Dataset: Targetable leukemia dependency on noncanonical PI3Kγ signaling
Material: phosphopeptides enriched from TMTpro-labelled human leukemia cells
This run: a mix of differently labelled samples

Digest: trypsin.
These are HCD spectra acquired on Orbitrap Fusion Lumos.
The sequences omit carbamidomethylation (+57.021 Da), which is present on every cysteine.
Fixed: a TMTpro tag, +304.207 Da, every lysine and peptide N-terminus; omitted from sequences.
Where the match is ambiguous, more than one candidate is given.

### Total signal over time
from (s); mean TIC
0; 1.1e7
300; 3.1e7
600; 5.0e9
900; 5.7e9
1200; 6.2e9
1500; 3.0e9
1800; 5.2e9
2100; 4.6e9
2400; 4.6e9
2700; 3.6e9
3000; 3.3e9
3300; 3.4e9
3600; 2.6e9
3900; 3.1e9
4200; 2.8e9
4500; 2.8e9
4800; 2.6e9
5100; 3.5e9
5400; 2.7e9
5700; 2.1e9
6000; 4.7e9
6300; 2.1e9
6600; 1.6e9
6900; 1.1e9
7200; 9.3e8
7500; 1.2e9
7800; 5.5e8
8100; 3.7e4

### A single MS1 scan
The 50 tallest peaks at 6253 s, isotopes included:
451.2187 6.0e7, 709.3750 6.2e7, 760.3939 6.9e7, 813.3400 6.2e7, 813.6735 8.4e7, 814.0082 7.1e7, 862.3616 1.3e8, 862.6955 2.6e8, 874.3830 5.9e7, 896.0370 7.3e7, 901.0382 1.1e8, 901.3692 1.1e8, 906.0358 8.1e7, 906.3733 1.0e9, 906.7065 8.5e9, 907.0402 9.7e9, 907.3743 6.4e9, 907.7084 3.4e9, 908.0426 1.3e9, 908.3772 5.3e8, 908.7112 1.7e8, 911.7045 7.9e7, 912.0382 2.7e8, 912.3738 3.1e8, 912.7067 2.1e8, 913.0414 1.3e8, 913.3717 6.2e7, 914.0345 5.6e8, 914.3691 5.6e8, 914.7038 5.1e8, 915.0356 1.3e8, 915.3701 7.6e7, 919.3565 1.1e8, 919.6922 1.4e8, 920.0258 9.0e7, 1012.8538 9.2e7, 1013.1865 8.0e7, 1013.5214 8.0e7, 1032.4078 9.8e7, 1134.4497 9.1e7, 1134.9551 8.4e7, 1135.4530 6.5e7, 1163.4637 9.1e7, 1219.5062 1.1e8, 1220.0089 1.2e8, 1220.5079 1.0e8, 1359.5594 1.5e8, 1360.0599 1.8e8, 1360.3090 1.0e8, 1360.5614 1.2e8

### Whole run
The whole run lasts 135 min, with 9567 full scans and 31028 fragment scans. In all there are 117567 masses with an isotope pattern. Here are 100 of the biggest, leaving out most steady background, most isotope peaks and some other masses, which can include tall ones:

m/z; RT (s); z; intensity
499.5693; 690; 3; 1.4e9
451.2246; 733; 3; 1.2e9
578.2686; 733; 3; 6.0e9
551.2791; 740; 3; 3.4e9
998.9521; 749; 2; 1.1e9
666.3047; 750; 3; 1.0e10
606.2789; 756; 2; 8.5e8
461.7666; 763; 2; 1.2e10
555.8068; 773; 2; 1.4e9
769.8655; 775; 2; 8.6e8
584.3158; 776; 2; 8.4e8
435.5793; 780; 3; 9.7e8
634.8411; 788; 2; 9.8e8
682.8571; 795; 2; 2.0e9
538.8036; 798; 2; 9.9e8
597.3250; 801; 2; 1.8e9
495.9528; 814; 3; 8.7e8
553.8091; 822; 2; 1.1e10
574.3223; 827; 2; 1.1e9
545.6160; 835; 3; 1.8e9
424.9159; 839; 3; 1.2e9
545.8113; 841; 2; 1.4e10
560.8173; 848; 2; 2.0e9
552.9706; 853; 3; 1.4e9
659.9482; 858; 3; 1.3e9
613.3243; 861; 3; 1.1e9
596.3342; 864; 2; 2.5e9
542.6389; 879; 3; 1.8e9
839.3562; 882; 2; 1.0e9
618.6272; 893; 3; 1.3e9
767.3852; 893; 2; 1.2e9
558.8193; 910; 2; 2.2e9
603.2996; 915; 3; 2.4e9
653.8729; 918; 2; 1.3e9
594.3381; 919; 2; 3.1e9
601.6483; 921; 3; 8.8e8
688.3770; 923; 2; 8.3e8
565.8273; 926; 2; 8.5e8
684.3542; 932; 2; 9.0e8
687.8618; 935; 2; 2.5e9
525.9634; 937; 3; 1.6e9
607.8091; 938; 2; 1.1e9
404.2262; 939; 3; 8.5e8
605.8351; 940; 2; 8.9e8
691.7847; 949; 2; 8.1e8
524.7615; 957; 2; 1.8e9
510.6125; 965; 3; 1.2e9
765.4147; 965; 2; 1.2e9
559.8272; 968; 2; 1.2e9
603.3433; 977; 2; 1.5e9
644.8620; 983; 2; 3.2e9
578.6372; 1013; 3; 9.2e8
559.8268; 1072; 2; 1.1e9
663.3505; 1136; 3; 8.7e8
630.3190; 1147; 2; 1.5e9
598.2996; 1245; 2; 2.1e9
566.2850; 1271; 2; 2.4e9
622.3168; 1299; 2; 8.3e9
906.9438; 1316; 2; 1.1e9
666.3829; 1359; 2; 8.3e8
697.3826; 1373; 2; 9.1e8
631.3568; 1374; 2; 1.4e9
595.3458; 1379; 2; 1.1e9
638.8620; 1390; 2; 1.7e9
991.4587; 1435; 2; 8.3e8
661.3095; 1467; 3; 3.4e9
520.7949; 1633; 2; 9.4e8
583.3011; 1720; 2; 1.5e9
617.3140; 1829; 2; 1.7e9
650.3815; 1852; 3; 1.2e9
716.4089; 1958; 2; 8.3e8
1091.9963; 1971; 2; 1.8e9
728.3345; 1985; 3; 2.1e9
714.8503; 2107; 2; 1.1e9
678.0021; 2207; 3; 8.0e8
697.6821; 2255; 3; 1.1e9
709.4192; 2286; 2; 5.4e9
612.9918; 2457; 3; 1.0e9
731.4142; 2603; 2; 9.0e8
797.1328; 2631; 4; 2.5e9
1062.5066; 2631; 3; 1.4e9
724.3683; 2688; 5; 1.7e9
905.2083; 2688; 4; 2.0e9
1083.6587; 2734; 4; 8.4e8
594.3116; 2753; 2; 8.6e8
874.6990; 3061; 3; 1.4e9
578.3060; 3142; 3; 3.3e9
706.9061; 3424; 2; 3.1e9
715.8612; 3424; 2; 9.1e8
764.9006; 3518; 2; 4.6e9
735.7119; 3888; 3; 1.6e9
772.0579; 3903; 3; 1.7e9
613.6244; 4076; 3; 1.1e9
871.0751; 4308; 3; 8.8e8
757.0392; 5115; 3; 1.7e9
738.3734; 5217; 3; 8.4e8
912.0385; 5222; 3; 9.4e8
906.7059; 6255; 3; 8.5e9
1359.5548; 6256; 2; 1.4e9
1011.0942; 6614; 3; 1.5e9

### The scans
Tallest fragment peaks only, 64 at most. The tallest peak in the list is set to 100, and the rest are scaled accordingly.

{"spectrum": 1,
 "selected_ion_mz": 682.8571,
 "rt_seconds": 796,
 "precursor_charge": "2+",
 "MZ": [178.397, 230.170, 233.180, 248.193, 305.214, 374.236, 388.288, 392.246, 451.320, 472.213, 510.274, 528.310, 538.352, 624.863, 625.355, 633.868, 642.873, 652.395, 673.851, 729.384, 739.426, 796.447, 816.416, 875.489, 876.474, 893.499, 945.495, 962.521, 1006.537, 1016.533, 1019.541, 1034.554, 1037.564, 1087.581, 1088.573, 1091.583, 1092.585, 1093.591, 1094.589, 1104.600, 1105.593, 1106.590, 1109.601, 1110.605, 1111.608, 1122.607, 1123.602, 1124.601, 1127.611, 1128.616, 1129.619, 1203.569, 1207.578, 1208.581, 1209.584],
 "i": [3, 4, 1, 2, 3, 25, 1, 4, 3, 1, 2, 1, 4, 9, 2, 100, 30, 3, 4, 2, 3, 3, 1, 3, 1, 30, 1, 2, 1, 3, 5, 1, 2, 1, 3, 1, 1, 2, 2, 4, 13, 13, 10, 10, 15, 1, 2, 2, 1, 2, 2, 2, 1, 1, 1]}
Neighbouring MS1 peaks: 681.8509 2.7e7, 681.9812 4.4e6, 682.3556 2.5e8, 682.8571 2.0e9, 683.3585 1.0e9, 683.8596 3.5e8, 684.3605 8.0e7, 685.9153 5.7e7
Explained peaks: y1+ +K = 451.32, y2+ +S = 538.35, y3+ +N = 652.40, y4+ +S = 739.43, y5+ +G = 796.45, y6+ +P = 893.50, b1+ +S[Phospho] = 472.21, y6-H2O+ = 875.49, y6-NH3+ = 876.47, b3-H3PO4+ = 528.31, b5-H3PO4+ = 729.38, b6-H3PO4+ = 816.42, precursor-H3PO4++ = 633.87, precursor-H2O++ = 673.85, whole tag = 305.21
Proposed peptides:
1) S[Phospho]PGSNSK (99%)
From: General transcription factor II-I (GTF2I, P78347)

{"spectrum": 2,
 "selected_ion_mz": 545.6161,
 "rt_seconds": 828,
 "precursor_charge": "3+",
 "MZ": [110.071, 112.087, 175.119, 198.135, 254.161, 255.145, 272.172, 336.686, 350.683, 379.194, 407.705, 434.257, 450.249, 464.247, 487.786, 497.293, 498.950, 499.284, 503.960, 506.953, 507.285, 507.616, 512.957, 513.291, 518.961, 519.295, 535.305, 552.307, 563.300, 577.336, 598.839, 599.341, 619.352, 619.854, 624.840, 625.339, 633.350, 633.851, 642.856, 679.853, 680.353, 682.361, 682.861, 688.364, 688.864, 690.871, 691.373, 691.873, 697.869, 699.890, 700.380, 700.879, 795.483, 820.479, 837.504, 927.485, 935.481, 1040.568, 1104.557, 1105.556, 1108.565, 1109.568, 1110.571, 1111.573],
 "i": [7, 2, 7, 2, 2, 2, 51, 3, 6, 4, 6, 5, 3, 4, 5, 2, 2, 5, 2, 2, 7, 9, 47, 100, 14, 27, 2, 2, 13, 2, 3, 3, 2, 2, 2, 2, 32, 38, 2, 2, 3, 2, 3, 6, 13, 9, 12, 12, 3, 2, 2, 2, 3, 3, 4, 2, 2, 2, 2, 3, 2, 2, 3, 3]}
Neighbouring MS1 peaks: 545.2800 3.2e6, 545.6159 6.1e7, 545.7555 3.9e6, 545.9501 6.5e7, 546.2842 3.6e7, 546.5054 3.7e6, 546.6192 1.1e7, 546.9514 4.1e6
Explained peaks: y1+ +R = 175.12, y2+ +P = 272.17, y8+ = 935.48, b1+ +E = 434.26, b2+ +E = 563.30, b3++ +H = 350.68, b4++ +G = 379.19, b5++ +G = 407.71, b6+ +L = 927.49, b6++ = 464.25, b7+ +I = 1040.57, b8++ +R = 598.84, y2-H2O+ = 254.16, y2-NH3+ = 255.15, y4-H3PO4+ = 497.29, y8-H3PO4+ = 837.50, y9-H3PO4++ = 487.79, y10-H3PO4++ = 552.31, b9-H3PO4++ = 633.35, a2+ = 535.31, precursor-H3PO4+++ = 512.96, immonium H = 110.07, immonium R-NH3 = 112.09, b8++ isotope = 599.34, b9-H3PO4++ isotope = 633.85
Proposed peptides:
1) EEHGGLIRS[Phospho]PR (99%)
From: Splicing factor U2AF 65 kDa subunit (U2AF2, P26368)

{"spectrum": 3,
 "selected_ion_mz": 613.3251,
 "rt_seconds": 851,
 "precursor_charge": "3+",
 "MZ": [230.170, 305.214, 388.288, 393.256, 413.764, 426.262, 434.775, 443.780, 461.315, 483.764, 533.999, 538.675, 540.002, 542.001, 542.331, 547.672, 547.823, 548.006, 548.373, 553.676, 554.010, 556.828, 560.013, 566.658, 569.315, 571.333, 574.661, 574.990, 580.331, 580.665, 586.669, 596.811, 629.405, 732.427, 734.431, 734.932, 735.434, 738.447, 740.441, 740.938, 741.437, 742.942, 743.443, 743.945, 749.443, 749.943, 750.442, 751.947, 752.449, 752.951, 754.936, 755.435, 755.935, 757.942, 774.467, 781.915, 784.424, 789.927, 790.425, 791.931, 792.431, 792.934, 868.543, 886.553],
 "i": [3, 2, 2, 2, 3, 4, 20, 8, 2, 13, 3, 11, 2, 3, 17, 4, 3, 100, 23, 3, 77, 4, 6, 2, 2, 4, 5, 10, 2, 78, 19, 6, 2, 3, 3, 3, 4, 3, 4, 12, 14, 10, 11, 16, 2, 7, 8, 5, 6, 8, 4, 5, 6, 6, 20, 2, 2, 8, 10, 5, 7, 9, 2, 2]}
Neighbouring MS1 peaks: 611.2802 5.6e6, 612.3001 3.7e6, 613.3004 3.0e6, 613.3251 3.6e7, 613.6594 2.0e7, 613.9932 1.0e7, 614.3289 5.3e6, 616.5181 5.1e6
Explained peaks: y2+ +PK = 548.37, y4+ +PE = 774.47, b1+ +R = 461.32, b3-H3PO4+ = 629.41, b4-H3PO4++ = 393.26, b5-H3PO4++ = 483.76, b7-H3PO4++ = 596.81, precursor-H3PO4+++ = 580.67, whole tag = 305.21
Proposed peptides:
1) RVS[Phospho]RT[Phospho]PEPK (99%)
From: Serine/arginine repetitive matrix protein 1 (SRRM1, Q8IYB3)

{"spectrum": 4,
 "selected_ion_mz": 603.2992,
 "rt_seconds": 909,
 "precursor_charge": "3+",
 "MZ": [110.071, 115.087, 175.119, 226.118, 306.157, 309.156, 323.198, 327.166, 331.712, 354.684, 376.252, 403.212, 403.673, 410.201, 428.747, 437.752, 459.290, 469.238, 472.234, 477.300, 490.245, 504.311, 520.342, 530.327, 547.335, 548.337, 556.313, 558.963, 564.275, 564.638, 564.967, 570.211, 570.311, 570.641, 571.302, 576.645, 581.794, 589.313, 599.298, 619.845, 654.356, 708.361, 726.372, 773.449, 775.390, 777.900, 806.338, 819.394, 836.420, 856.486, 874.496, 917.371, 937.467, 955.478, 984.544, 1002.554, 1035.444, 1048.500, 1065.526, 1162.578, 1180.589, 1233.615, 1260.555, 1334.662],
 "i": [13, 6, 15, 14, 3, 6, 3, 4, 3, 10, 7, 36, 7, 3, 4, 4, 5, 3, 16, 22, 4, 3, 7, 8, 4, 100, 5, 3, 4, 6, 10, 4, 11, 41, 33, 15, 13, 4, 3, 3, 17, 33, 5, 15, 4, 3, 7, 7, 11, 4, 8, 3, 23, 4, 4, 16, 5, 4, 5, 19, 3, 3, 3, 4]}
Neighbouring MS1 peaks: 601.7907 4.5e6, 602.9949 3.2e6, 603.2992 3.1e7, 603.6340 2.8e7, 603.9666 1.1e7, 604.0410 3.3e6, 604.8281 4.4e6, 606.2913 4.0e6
Explained peaks: y1+ +R = 175.12, y2+ +M = 306.16, y3+ +P = 403.21, y4+ +S[Phospho] = 570.21, y6+ +HV = 806.34, y6++ = 403.67, y8+ +TQ = 1035.44, y10+ +PQ = 1260.56, b1+ +A = 376.25, b2+ +T = 477.30, b3+ +A = 548.34, b5+ +PQ = 773.45, b6+ +T = 874.50, b7+ +Q = 1002.55, b8++ +H = 570.31, b9++ +V = 619.85, y4-H3PO4+ = 472.23, y5-H3PO4+ = 571.30, y6-H3PO4+ = 708.36, y6-H3PO4++ = 354.68, y7-H3PO4+ = 836.42, y7-NH3+ = 917.37, y8-H3PO4+ = 937.47, y8-H3PO4++ = 469.24, y9-H3PO4+ = 1065.53, y10-H3PO4+ = 1162.58, y10-H3PO4++ = 581.79, y11-H3PO4+ = 1233.62, y12-H3PO4+ = 1334.66, b2-H2O+ = 459.29, b3-H2O+ = 530.33, b6-H2O+ = 856.49, b7-H2O+ = 984.54, b10-H3PO4++ = 654.36, a3+ = 520.34, precursor-H3PO4+++ = 570.64, internal-PQ = 226.12, internal-PQT-H2O = 309.16, internal-PQT = 327.17, immonium H = 110.07
Proposed peptides:
1) ATAPQTQHVS[Phospho]PMR (99%)
From: Elongation factor 1-delta (EEF1D, P29692)

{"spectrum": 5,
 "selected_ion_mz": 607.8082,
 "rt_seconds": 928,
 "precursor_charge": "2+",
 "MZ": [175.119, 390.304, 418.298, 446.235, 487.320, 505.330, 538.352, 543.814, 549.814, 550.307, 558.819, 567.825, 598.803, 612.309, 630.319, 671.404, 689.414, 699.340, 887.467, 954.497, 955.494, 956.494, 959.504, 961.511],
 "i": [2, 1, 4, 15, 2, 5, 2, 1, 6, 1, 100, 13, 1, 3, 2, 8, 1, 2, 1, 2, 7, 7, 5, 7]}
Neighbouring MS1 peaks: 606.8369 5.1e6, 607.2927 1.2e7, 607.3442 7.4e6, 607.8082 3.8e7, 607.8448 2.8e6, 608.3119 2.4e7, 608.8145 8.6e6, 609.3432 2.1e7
Explained peaks: y1+ +R = 175.12, y4+ +PSS = 446.24, b1+ +L = 418.30, b2+ +S = 505.33, y6-H3PO4+ = 612.31, y7-H3PO4+ = 699.34, b2-H2O+ = 487.32, b4-H3PO4+ = 671.40, a1+ = 390.30, precursor-H3PO4++ = 558.82, precursor-H2O++ = 598.80
Proposed peptides:
1) LSPS[Phospho]PSSR (80%)
2) LS[Phospho]PSPSSR (10%)
The site of the modification is ambiguous.
From: Lamin-B1 (LMNB1, P20700) (or a close relative)

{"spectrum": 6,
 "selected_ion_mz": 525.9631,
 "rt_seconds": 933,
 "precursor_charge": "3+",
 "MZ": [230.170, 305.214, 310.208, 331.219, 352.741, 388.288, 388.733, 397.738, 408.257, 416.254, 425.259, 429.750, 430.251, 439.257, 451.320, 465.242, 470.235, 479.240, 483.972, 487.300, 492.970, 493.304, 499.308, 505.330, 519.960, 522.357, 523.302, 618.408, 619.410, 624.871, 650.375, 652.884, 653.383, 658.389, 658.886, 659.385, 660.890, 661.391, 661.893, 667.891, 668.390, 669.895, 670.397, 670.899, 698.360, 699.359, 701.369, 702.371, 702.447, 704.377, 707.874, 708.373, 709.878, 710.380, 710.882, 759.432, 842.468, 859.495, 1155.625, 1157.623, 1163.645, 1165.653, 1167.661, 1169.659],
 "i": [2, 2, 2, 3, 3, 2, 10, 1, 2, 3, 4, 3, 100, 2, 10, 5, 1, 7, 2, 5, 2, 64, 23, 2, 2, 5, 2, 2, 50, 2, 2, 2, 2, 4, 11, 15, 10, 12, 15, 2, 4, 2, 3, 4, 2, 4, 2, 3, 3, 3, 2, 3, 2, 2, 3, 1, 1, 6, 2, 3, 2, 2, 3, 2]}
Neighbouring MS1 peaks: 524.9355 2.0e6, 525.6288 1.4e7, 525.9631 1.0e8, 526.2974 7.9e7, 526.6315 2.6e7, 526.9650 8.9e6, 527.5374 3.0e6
Explained peaks: y1+ +K = 451.32, y2+ +A = 522.36, y3+ +P = 619.41, y3++ = 310.21, b2+ +SI = 505.33, b3++ +R = 331.22, b4++ +D = 388.73, b5++ +T[Phospho] = 479.24, y4-H3PO4+ = 702.45, b4-NH3+ = 759.43, b5-H3PO4+ = 859.50, b5-H3PO4++ = 430.25, b5-H2O++ = 470.24, precursor-H3PO4+++ = 493.30, precursor-H2O+++ = 519.96, whole tag = 305.21
Proposed peptides:
1) SIRDT[Phospho]PAK (99%)
From: Nucleophosmin (NPM1, P06748)

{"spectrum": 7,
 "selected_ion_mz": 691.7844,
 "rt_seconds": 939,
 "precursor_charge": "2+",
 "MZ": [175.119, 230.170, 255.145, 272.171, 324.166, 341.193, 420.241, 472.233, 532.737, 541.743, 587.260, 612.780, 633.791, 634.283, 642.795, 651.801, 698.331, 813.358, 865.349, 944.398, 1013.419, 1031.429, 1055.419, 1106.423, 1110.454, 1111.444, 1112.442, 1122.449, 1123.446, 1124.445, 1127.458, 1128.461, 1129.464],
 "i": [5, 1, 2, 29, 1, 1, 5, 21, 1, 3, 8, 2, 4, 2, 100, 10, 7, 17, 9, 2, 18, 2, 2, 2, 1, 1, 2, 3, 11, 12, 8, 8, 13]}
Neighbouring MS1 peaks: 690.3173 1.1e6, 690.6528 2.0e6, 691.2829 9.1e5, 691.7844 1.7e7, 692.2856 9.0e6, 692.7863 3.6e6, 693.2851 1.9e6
Explained peaks: y1+ +R = 175.12, y2+ +P = 272.17, b1+ +D = 420.24, b3+ +YD = 698.33, b4+ +D = 813.36, b5+ +M = 944.40, y2-NH3+ = 255.15, y3-H3PO4+ = 341.19, y4-H3PO4+ = 472.23, y5-H3PO4+ = 587.26, y7-H3PO4+ = 865.35, b6-H3PO4+ = 1013.42, precursor-H3PO4++ = 642.80
Proposed peptides:
1) DYDDMS[Phospho]PR (99%)
From: Heterogeneous nuclear ribonucleoprotein K (HNRNPK, P61978)

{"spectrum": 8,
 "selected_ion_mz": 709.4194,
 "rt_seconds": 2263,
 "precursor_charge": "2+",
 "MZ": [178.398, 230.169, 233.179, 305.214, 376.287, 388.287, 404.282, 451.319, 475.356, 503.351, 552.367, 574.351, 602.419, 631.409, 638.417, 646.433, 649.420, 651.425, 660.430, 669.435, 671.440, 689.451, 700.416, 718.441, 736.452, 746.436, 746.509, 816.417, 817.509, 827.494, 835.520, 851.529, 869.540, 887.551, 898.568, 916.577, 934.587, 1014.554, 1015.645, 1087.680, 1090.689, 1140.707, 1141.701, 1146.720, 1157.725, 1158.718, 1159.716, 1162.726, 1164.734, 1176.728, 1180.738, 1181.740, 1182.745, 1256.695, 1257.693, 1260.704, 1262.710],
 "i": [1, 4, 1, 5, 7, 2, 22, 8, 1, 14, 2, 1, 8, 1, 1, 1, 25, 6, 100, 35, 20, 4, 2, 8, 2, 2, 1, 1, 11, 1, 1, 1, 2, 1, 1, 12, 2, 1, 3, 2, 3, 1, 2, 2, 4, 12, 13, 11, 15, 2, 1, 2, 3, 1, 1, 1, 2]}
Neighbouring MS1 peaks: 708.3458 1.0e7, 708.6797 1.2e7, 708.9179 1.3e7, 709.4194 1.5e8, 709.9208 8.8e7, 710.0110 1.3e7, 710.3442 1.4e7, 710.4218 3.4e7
Explained peaks: y1+ +K = 451.32, y2+ +T = 552.37, y3+ +P = 649.42, y4+ +S[Phospho] = 816.42, y6+ +VV = 1014.55, b1+ +V = 404.28, b2+ +V = 503.35, b3+ +V = 602.42, y3-H2O+ = 631.41, y4-H3PO4+ = 718.44, y5-H3PO4+ = 817.51, y6-H3PO4+ = 916.58, b4-H3PO4+ = 671.44, b6-H3PO4+ = 869.54, a1+ = 376.29, a2+ = 475.36, precursor-H3PO4++ = 660.43, precursor-H2O++ = 700.42, whole tag = 305.21
Proposed peptides:
1) VVVS[Phospho]PTK (99%)
From: Nucleolin (NCL, P19338)

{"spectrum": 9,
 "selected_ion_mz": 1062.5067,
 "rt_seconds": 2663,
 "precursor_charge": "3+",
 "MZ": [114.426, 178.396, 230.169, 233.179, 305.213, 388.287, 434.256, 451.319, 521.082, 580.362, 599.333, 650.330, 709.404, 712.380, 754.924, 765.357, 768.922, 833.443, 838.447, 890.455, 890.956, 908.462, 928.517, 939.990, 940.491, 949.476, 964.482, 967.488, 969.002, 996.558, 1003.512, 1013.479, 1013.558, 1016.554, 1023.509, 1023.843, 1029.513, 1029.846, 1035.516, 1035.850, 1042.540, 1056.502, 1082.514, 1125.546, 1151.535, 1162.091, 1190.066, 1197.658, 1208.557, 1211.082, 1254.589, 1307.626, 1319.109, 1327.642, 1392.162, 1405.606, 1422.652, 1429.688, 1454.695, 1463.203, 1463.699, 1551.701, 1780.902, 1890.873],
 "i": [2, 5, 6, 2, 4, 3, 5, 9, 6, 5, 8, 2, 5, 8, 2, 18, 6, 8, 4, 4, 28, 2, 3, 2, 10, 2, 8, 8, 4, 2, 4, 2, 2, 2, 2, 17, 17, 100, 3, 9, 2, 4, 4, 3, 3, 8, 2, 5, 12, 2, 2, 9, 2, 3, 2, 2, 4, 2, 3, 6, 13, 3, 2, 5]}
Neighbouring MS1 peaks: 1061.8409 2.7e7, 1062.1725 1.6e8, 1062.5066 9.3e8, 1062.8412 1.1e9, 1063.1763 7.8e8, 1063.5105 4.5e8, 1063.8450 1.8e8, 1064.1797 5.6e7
Explained peaks: y1+ +K = 451.32, y2+ +E = 580.36, y3+ +E = 709.40, y4+ +E = 838.45, y5+ +E = 967.49, y6+ +D = 1082.51, y9+ +VGS[Phospho] = 1405.61, y15++ = 1211.08, b1+ +E = 434.26, b3+ +SE = 650.33, b4+ +D = 765.36, b5+ +K = 1197.66, b5++ = 599.33, b7++ +PE = 712.38, b8++ +I = 768.92, b9++ +E = 833.44, b10+ +D = 1780.90, b10++ = 890.96, b11++ +V = 940.49, b12++ +G = 969.00, y5-H2O+ = 949.48, y7-H3PO4+ = 1151.54, y8-H3PO4+ = 1208.56, y9-H3PO4+ = 1307.63, y10-H3PO4+ = 1422.65, y11-H3PO4+ = 1551.70, y14-H3PO4+ = 1890.87, y15-H3PO4++ = 1162.09, y18-H3PO4++ = 1327.64, b13-H3PO4++ = 1003.51, b15-H3PO4++ = 1125.55, b16-H3PO4++ = 1190.07, b17-H3PO4++ = 1254.59, b18-H3PO4++ = 1319.11, precursor-H3PO4+++ = 1029.85, precursor-H2O+++ = 1056.50, whole tag = 305.21
Proposed peptides:
1) ESEDKPEIEDVGS[Phospho]DEEEEK (99%)
From: Heat shock protein HSP 90-alpha (HSP90AA1, P07900)

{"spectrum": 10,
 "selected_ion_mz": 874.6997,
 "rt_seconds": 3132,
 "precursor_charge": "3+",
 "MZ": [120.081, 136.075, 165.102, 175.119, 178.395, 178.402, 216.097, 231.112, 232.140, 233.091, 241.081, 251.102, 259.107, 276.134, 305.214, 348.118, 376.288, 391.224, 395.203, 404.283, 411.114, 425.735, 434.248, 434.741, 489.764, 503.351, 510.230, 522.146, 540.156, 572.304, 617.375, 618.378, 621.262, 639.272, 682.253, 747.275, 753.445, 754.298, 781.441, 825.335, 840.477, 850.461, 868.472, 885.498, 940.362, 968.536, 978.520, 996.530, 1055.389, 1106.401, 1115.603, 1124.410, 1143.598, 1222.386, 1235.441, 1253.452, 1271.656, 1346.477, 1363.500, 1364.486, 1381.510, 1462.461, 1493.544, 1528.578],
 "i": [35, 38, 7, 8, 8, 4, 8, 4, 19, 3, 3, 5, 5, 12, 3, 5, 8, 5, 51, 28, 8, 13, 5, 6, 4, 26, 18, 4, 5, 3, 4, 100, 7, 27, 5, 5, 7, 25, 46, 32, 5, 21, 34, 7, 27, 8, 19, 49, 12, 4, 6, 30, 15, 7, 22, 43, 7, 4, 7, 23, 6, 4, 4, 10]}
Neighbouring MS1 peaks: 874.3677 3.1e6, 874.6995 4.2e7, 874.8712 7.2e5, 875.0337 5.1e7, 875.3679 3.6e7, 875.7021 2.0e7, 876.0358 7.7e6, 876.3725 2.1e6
Explained peaks: y1+ +R = 175.12, y2+ +G = 232.14, y3+ +Y = 395.20, y4+ +D = 510.23, y5+ +E = 639.27, y6+ +D = 754.30, y7+ +A = 825.34, y8+ +D = 940.36, y9+ +D = 1055.39, y10+ +S[Phospho] = 1222.39, b1+ +V = 404.28, b2+ +V = 503.35, b3+ +D = 618.38, b4+ +Y = 781.44, b5+ +S = 868.47, b6+ +Q = 996.53, b7+ +F = 1143.60, b8+ +Q = 1271.66, y5-H2O+ = 621.26, y10-H3PO4+ = 1124.41, y11-H3PO4+ = 1253.45, y12-H3PO4+ = 1381.51, y12-NH3+ = 1462.46, y13-H3PO4+ = 1528.58, b5-H2O+ = 850.46, b6-H2O+ = 978.52, a1+ = 376.29, a4+ = 753.45, a5+ = 840.48, a6+ = 968.54, a7+ = 1115.60, internal-SQ = 216.10, internal-YS-H2O = 233.09, internal-YS = 251.10, internal-QF = 276.13, immonium F = 120.08, immonium Y = 136.08, whole tag = 305.21
Proposed peptides:
1) VVDYSQFQES[Phospho]DDADEDYGR (99%)
From: Nuclear ubiquitous casein and cyclin-dependent kinase substrate 1 (NUCKS1, Q9H1E3)

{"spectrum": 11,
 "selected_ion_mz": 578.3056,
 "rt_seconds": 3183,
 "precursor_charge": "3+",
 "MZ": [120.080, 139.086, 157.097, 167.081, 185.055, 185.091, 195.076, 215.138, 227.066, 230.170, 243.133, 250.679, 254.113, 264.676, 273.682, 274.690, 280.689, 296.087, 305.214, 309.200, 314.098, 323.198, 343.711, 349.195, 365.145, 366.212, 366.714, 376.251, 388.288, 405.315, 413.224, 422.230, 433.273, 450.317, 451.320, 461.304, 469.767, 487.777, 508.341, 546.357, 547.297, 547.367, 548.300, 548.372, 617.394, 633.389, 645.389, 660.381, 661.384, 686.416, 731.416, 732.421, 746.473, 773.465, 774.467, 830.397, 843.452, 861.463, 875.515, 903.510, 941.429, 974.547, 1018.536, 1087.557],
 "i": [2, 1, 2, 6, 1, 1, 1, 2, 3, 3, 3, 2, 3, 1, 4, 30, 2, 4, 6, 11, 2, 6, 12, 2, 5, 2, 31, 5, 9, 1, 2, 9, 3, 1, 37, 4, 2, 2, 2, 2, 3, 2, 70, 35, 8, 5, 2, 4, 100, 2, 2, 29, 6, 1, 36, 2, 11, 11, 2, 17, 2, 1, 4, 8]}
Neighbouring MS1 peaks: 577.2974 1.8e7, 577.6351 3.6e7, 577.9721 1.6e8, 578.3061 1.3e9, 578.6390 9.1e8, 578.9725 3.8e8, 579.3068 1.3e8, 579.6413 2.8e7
Explained peaks: y1+ +K = 451.32, y2+ +P = 548.37, y2++ = 274.69, y4+ +DS[Phospho] = 830.40, b1+ +A = 376.25, b2+ +G = 433.27, b3+ +D = 548.30, b4+ +L = 661.38, b5+ +L = 774.47, b6+ +E = 903.51, b7+ +D = 1018.54, y3-H3PO4+ = 617.39, y3-H3PO4++ = 309.20, y4-H3PO4+ = 732.42, y4-H3PO4++ = 366.71, y5-H3PO4+ = 861.46, y5-H2O+ = 941.43, y6-H3PO4+ = 974.55, y6-H3PO4++ = 487.78, b8-H3PO4+ = 1087.56, a4+ = 633.39, a5+ = 746.47, a6+ = 875.52, internal-LE-CO = 215.14, internal-LE = 243.13, whole tag = 305.21
Proposed peptides:
1) AGDLLEDS[Phospho]PK (99%)
From: Hepatoma-derived growth factor (HDGF, P51858)

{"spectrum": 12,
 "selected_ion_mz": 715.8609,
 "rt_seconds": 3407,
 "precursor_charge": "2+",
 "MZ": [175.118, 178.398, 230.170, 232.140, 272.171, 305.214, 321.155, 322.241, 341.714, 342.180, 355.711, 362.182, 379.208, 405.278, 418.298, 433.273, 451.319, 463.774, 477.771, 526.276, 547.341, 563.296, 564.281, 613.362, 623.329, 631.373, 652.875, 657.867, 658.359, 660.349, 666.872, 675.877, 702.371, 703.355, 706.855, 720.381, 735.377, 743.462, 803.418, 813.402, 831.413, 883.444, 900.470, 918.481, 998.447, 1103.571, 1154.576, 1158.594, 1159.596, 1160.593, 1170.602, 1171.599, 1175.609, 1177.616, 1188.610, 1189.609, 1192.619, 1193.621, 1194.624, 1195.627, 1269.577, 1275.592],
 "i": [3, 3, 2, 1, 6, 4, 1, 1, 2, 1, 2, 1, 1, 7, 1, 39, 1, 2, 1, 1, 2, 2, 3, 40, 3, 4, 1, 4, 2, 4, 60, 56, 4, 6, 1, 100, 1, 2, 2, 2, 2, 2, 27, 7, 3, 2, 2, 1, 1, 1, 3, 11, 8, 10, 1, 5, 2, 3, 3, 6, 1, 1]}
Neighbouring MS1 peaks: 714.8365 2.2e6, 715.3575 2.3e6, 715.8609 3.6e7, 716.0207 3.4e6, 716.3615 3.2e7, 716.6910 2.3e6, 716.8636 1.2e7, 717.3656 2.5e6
Explained peaks: y1+ +R = 175.12, y2+ +G = 232.14, y3+ +F = 379.21, y4+ +F = 526.28, y5+ +P = 623.33, y6+ +P = 720.38, y8+ +PT[Phospho] = 998.45, b1+ +Q = 433.27, y3-NH3+ = 362.18, y6-NH3+ = 703.36, y7-H3PO4+ = 803.42, y8-H3PO4+ = 900.47, b3-H3PO4+ = 613.36, a1+ = 405.28, precursor-H3PO4++ = 666.87, precursor-H2O++ = 706.86, internal-PPF = 342.18, whole tag = 305.21
Proposed peptides:
1) QPT[Phospho]PPFFGR (99%)
From: RNA-binding protein 14 (RBM14, Q96PK6)

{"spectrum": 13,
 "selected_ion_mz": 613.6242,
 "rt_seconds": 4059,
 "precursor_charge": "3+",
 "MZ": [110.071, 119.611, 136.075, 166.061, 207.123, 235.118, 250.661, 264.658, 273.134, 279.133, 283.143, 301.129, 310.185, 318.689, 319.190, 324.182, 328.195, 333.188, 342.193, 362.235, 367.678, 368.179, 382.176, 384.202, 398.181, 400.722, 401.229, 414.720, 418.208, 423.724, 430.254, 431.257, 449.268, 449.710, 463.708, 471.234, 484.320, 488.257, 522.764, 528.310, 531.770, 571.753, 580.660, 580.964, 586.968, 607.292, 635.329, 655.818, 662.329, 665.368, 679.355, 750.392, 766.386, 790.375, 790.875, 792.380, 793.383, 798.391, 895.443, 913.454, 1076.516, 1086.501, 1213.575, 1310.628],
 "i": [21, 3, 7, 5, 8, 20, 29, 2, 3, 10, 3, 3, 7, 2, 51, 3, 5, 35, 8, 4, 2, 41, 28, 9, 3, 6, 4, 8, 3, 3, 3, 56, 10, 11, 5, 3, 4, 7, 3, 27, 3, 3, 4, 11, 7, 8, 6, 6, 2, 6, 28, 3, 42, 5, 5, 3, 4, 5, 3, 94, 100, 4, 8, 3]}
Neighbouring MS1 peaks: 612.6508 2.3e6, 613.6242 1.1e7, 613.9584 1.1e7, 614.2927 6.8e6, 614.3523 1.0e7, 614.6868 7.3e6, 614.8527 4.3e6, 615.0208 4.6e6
Explained peaks: y2+ +PY = 279.13, y5+ +PFR = 679.36, y6+ +S = 766.39, y7+ +F = 913.45, y8+ +Y = 1076.52, y9+ +H = 1213.58, y9++ = 607.29, y10+ +P = 1310.63, y10++ = 655.82, b1+ +G = 362.24, b4++ +S[Phospho]PH = 382.18, b5++ +Y = 463.71, y3-NH3+ = 418.21, y4-NH3++ = 283.14, y5-NH3+ = 662.33, y7-H2O+ = 895.44, b2-H3PO4+ = 431.26, b3-H3PO4+ = 528.31, b4-H3PO4+ = 665.37, b4-H3PO4++ = 333.19, b5-H3PO4++ = 414.72, b6-H3PO4++ = 488.26, b7-H3PO4++ = 531.77, b7-H2O++ = 571.75, precursor-H3PO4+++ = 580.96, internal-PH-CO = 207.12, internal-PH = 235.12, internal-HY-CO = 273.13, internal-HY = 301.13, internal-PHY = 398.18, internal-PFR = 401.23, immonium H = 110.07, immonium Y = 136.08
Proposed peptides:
1) GS[Phospho]PHYFSPFRPY (99%)
From: Serine/arginine-rich splicing factor 9 (SRSF9, Q13242)

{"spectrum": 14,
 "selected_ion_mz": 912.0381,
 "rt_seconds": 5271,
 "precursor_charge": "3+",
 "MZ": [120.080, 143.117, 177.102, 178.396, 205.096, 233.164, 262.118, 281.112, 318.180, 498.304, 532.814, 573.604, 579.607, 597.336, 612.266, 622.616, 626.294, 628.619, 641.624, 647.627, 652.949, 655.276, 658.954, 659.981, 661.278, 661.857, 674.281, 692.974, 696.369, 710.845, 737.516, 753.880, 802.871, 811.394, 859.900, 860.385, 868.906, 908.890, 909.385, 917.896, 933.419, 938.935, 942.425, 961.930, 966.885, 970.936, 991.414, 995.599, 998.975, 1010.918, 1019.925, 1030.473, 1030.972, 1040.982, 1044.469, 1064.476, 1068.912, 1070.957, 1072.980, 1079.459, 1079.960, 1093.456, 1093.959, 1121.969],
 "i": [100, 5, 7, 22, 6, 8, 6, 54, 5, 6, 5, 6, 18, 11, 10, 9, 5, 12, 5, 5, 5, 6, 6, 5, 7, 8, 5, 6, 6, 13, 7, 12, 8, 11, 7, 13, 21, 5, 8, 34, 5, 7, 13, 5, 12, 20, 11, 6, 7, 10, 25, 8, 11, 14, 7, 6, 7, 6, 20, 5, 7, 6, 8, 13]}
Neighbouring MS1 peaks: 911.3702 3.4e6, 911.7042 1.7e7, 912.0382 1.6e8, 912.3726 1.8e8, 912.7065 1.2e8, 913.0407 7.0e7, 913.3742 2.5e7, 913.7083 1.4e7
Explained peaks: y2+ +FD = 281.11, b1+ +K = 737.52, b3+ +EE = 995.60, b3++ = 498.30, b6++ +S[Phospho]EE = 710.85, b10++ = 966.89, b12++ +M[Oxidation]G = 1068.91, b4-H3PO4++ = 532.81, b5-H3PO4++ = 597.34, b6-H3PO4++ = 661.86, b8-H3PO4++ = 802.87, b9-H3PO4++ = 860.39, b10-H3PO4++ = 917.90, b11-H3PO4++ = 991.41, b12-H3PO4++ = 1019.93, b13-H3PO4++ = 1093.46, b14-H3PO4++ = 1121.97, internal-GF-CO = 177.10, internal-GF = 205.10, internal-GFG = 262.12, internal-FGL = 318.18, immonium F = 120.08, b13-H3PO4++ isotope = 1093.96
Proposed peptides:
1) KEES[Phospho]EES[Phospho]DDDM[Oxidation]GFGLFD (99%)
From: Large ribosomal subunit protein P2 (RPLP2, P05387) (or a close relative)

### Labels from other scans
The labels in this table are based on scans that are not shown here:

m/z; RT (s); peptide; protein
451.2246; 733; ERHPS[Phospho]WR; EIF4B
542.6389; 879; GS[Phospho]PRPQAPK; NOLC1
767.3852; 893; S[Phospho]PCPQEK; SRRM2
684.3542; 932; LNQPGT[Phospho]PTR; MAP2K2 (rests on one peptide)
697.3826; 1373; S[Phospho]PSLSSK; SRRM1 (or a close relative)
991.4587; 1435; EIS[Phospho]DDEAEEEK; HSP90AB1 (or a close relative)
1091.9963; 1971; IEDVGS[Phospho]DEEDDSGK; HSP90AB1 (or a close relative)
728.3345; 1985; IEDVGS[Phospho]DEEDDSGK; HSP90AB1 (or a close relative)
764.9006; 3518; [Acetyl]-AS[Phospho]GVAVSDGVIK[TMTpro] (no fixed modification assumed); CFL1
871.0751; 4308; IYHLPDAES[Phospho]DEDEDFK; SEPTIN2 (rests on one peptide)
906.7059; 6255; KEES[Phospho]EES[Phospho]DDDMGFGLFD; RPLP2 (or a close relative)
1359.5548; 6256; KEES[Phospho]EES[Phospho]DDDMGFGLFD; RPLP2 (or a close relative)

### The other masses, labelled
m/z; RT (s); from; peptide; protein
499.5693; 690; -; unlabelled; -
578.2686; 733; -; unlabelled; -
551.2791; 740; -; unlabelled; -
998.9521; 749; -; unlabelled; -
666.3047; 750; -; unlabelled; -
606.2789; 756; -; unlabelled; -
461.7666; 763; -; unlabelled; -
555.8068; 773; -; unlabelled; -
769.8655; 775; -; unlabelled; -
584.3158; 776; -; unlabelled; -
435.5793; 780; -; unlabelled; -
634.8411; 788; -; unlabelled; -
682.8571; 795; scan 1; S[Phospho]PGSNSK; GTF2I
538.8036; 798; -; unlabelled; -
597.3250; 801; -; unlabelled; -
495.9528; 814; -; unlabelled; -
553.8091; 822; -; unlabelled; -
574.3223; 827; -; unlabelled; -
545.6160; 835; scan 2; EEHGGLIRS[Phospho]PR; U2AF2
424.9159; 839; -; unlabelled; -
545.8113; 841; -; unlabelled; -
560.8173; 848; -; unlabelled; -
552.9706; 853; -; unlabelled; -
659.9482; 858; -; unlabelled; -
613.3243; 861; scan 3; RVS[Phospho]RT[Phospho]PEPK; SRRM1
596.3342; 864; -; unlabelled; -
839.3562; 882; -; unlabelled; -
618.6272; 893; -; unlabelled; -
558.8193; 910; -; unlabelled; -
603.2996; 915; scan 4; ATAPQTQHVS[Phospho]PMR; EEF1D
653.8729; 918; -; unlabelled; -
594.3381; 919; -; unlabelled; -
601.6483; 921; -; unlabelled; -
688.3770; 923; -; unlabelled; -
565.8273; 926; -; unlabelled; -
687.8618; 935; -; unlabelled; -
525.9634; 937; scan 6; SIRDT[Phospho]PAK; NPM1
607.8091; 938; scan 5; LSPS[Phospho]PSSR (site uncertain); LMNB1 (or a close relative)
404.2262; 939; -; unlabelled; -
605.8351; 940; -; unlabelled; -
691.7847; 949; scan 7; DYDDMS[Phospho]PR; HNRNPK
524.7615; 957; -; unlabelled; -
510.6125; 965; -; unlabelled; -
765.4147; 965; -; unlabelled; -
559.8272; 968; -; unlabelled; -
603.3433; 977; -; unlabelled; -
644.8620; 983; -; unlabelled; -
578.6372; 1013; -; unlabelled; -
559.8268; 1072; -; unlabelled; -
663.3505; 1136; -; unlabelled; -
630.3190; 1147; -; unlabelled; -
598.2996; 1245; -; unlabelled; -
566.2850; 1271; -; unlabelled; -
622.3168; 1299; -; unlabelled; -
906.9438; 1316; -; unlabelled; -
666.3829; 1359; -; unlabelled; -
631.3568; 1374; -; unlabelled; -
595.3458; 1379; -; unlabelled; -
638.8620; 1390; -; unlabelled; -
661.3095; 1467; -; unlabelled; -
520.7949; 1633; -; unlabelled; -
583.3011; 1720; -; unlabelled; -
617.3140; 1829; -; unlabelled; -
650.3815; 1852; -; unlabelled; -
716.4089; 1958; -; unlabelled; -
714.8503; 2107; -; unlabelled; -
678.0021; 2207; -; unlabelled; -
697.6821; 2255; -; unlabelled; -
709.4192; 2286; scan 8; VVVS[Phospho]PTK; NCL
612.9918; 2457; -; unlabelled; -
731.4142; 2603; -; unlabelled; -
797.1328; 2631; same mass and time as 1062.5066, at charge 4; ESEDKPEIEDVGS[Phospho]DEEEEK; HSP90AA1
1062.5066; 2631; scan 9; ESEDKPEIEDVGS[Phospho]DEEEEK; HSP90AA1
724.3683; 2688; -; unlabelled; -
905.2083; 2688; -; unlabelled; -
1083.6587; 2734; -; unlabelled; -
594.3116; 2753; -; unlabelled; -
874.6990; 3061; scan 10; VVDYSQFQES[Phospho]DDADEDYGR; NUCKS1
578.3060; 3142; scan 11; AGDLLEDS[Phospho]PK; HDGF
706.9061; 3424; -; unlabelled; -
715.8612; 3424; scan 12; QPT[Phospho]PPFFGR; RBM14
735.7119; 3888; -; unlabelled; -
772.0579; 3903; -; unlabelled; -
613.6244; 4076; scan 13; GS[Phospho]PHYFSPFRPY; SRSF9
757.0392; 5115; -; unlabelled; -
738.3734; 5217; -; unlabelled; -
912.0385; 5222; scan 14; KEES[Phospho]EES[Phospho]DDDM[Oxidation]GFGLFD; RPLP2 (or a close relative)
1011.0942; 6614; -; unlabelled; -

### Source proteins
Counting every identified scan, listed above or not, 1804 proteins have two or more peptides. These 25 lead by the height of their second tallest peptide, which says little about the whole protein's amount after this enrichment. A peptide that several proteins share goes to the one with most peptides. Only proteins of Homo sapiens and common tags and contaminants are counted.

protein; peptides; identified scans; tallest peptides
Nuclear ubiquitous casein and cyclin-dependent kinase substrate 1 (NUCKS1, Q9H1E3); 19; 37; 1.7e9 1.4e9 1.3e9
Heat shock protein HSP 90-alpha (HSP90AA1, P07900); 10; 28; 2.6e9 1.4e9 2.4e7
Serine/arginine repetitive matrix protein 2 (SRRM2, Q9UQ35); 104; 181; 1.9e9 1.2e9 6.3e8
Serine/arginine repetitive matrix protein 1 (SRRM1, Q8IYB3); 38; 54; 1.1e9 9.1e8 4.4e8
Heat shock protein HSP 90-beta (HSP90AB1, P08238); 19; 33; 2.1e9 8.3e8 4.2e7
Hepatoma-derived growth factor (HDGF, P51858); 8; 35; 3.3e9 8.1e8 1.2e8
Bcl-2-associated transcription factor 1 (BCLAF1, Q9NYF8); 25; 42; 8.7e8 7.7e8 6.4e8
Stathmin (STMN1, P16949); 12; 23; 7.5e8 7.0e8 3.9e8
Calnexin (CANX, P27824); 9; 15; 5.7e9 6.1e8 4.9e7
Thyroid hormone receptor-associated protein 3 (THRAP3, Q9Y2W1); 18; 28; 7.6e8 5.5e8 3.0e8
Nucleophosmin (NPM1, P06748); 23; 58; 1.6e9 4.8e8 1.8e8
Pinin (PNN, Q9H307); 8; 10; 7.6e8 4.6e8 3.8e7
Eukaryotic translation initiation factor 4B (EIF4B, P23588); 11; 12; 1.2e9 4.2e8 1.1e8
Prelamin-A/C (LMNA, P02545); 13; 20; 6.9e8 4.1e8 5.0e7
Lamina-associated polypeptide 2, isoforms beta/gamma (TMPO, P42167); 12; 28; 4.1e8 3.5e8 1.2e8
Nucleolin (NCL, P19338); 22; 33; 5.4e9 3.1e8 1.1e8
RNA-binding protein 15 (RBM15, Q96T37); 13; 16; 3.3e8 2.7e8 7.3e7
Apoptotic chromatin condensation inducer in the nucleus (ACIN1, Q9UKV3); 21; 26; 5.7e8 2.6e8 2.3e8
Eukaryotic translation initiation factor 4 gamma 1 (EIF4G1, Q04637); 9; 11; 4.7e8 2.6e8 6.1e7
Matrin-3 (MATR3, P43243); 11; 12; 5.6e8 2.5e8 6.7e7
La-related protein 1 (LARP1, Q6PKG0); 17; 28; 5.9e8 2.3e8 4.7e7
Microtubule-associated protein 1A (MAP1A, P78559); 44; 75; 7.5e8 2.2e8 2.1e8
Transformer-2 protein homolog alpha (TRA2A, Q13595); 8; 11; 2.6e8 2.1e8 1.1e7
Lymphocyte-specific protein 1 (LSP1, P33241); 11; 29; 3.8e8 2.0e8 1.6e7
CapZ-interacting protein (RCSD1, Q6JBY9); 14; 16; 2.4e8 1.9e8 5.7e7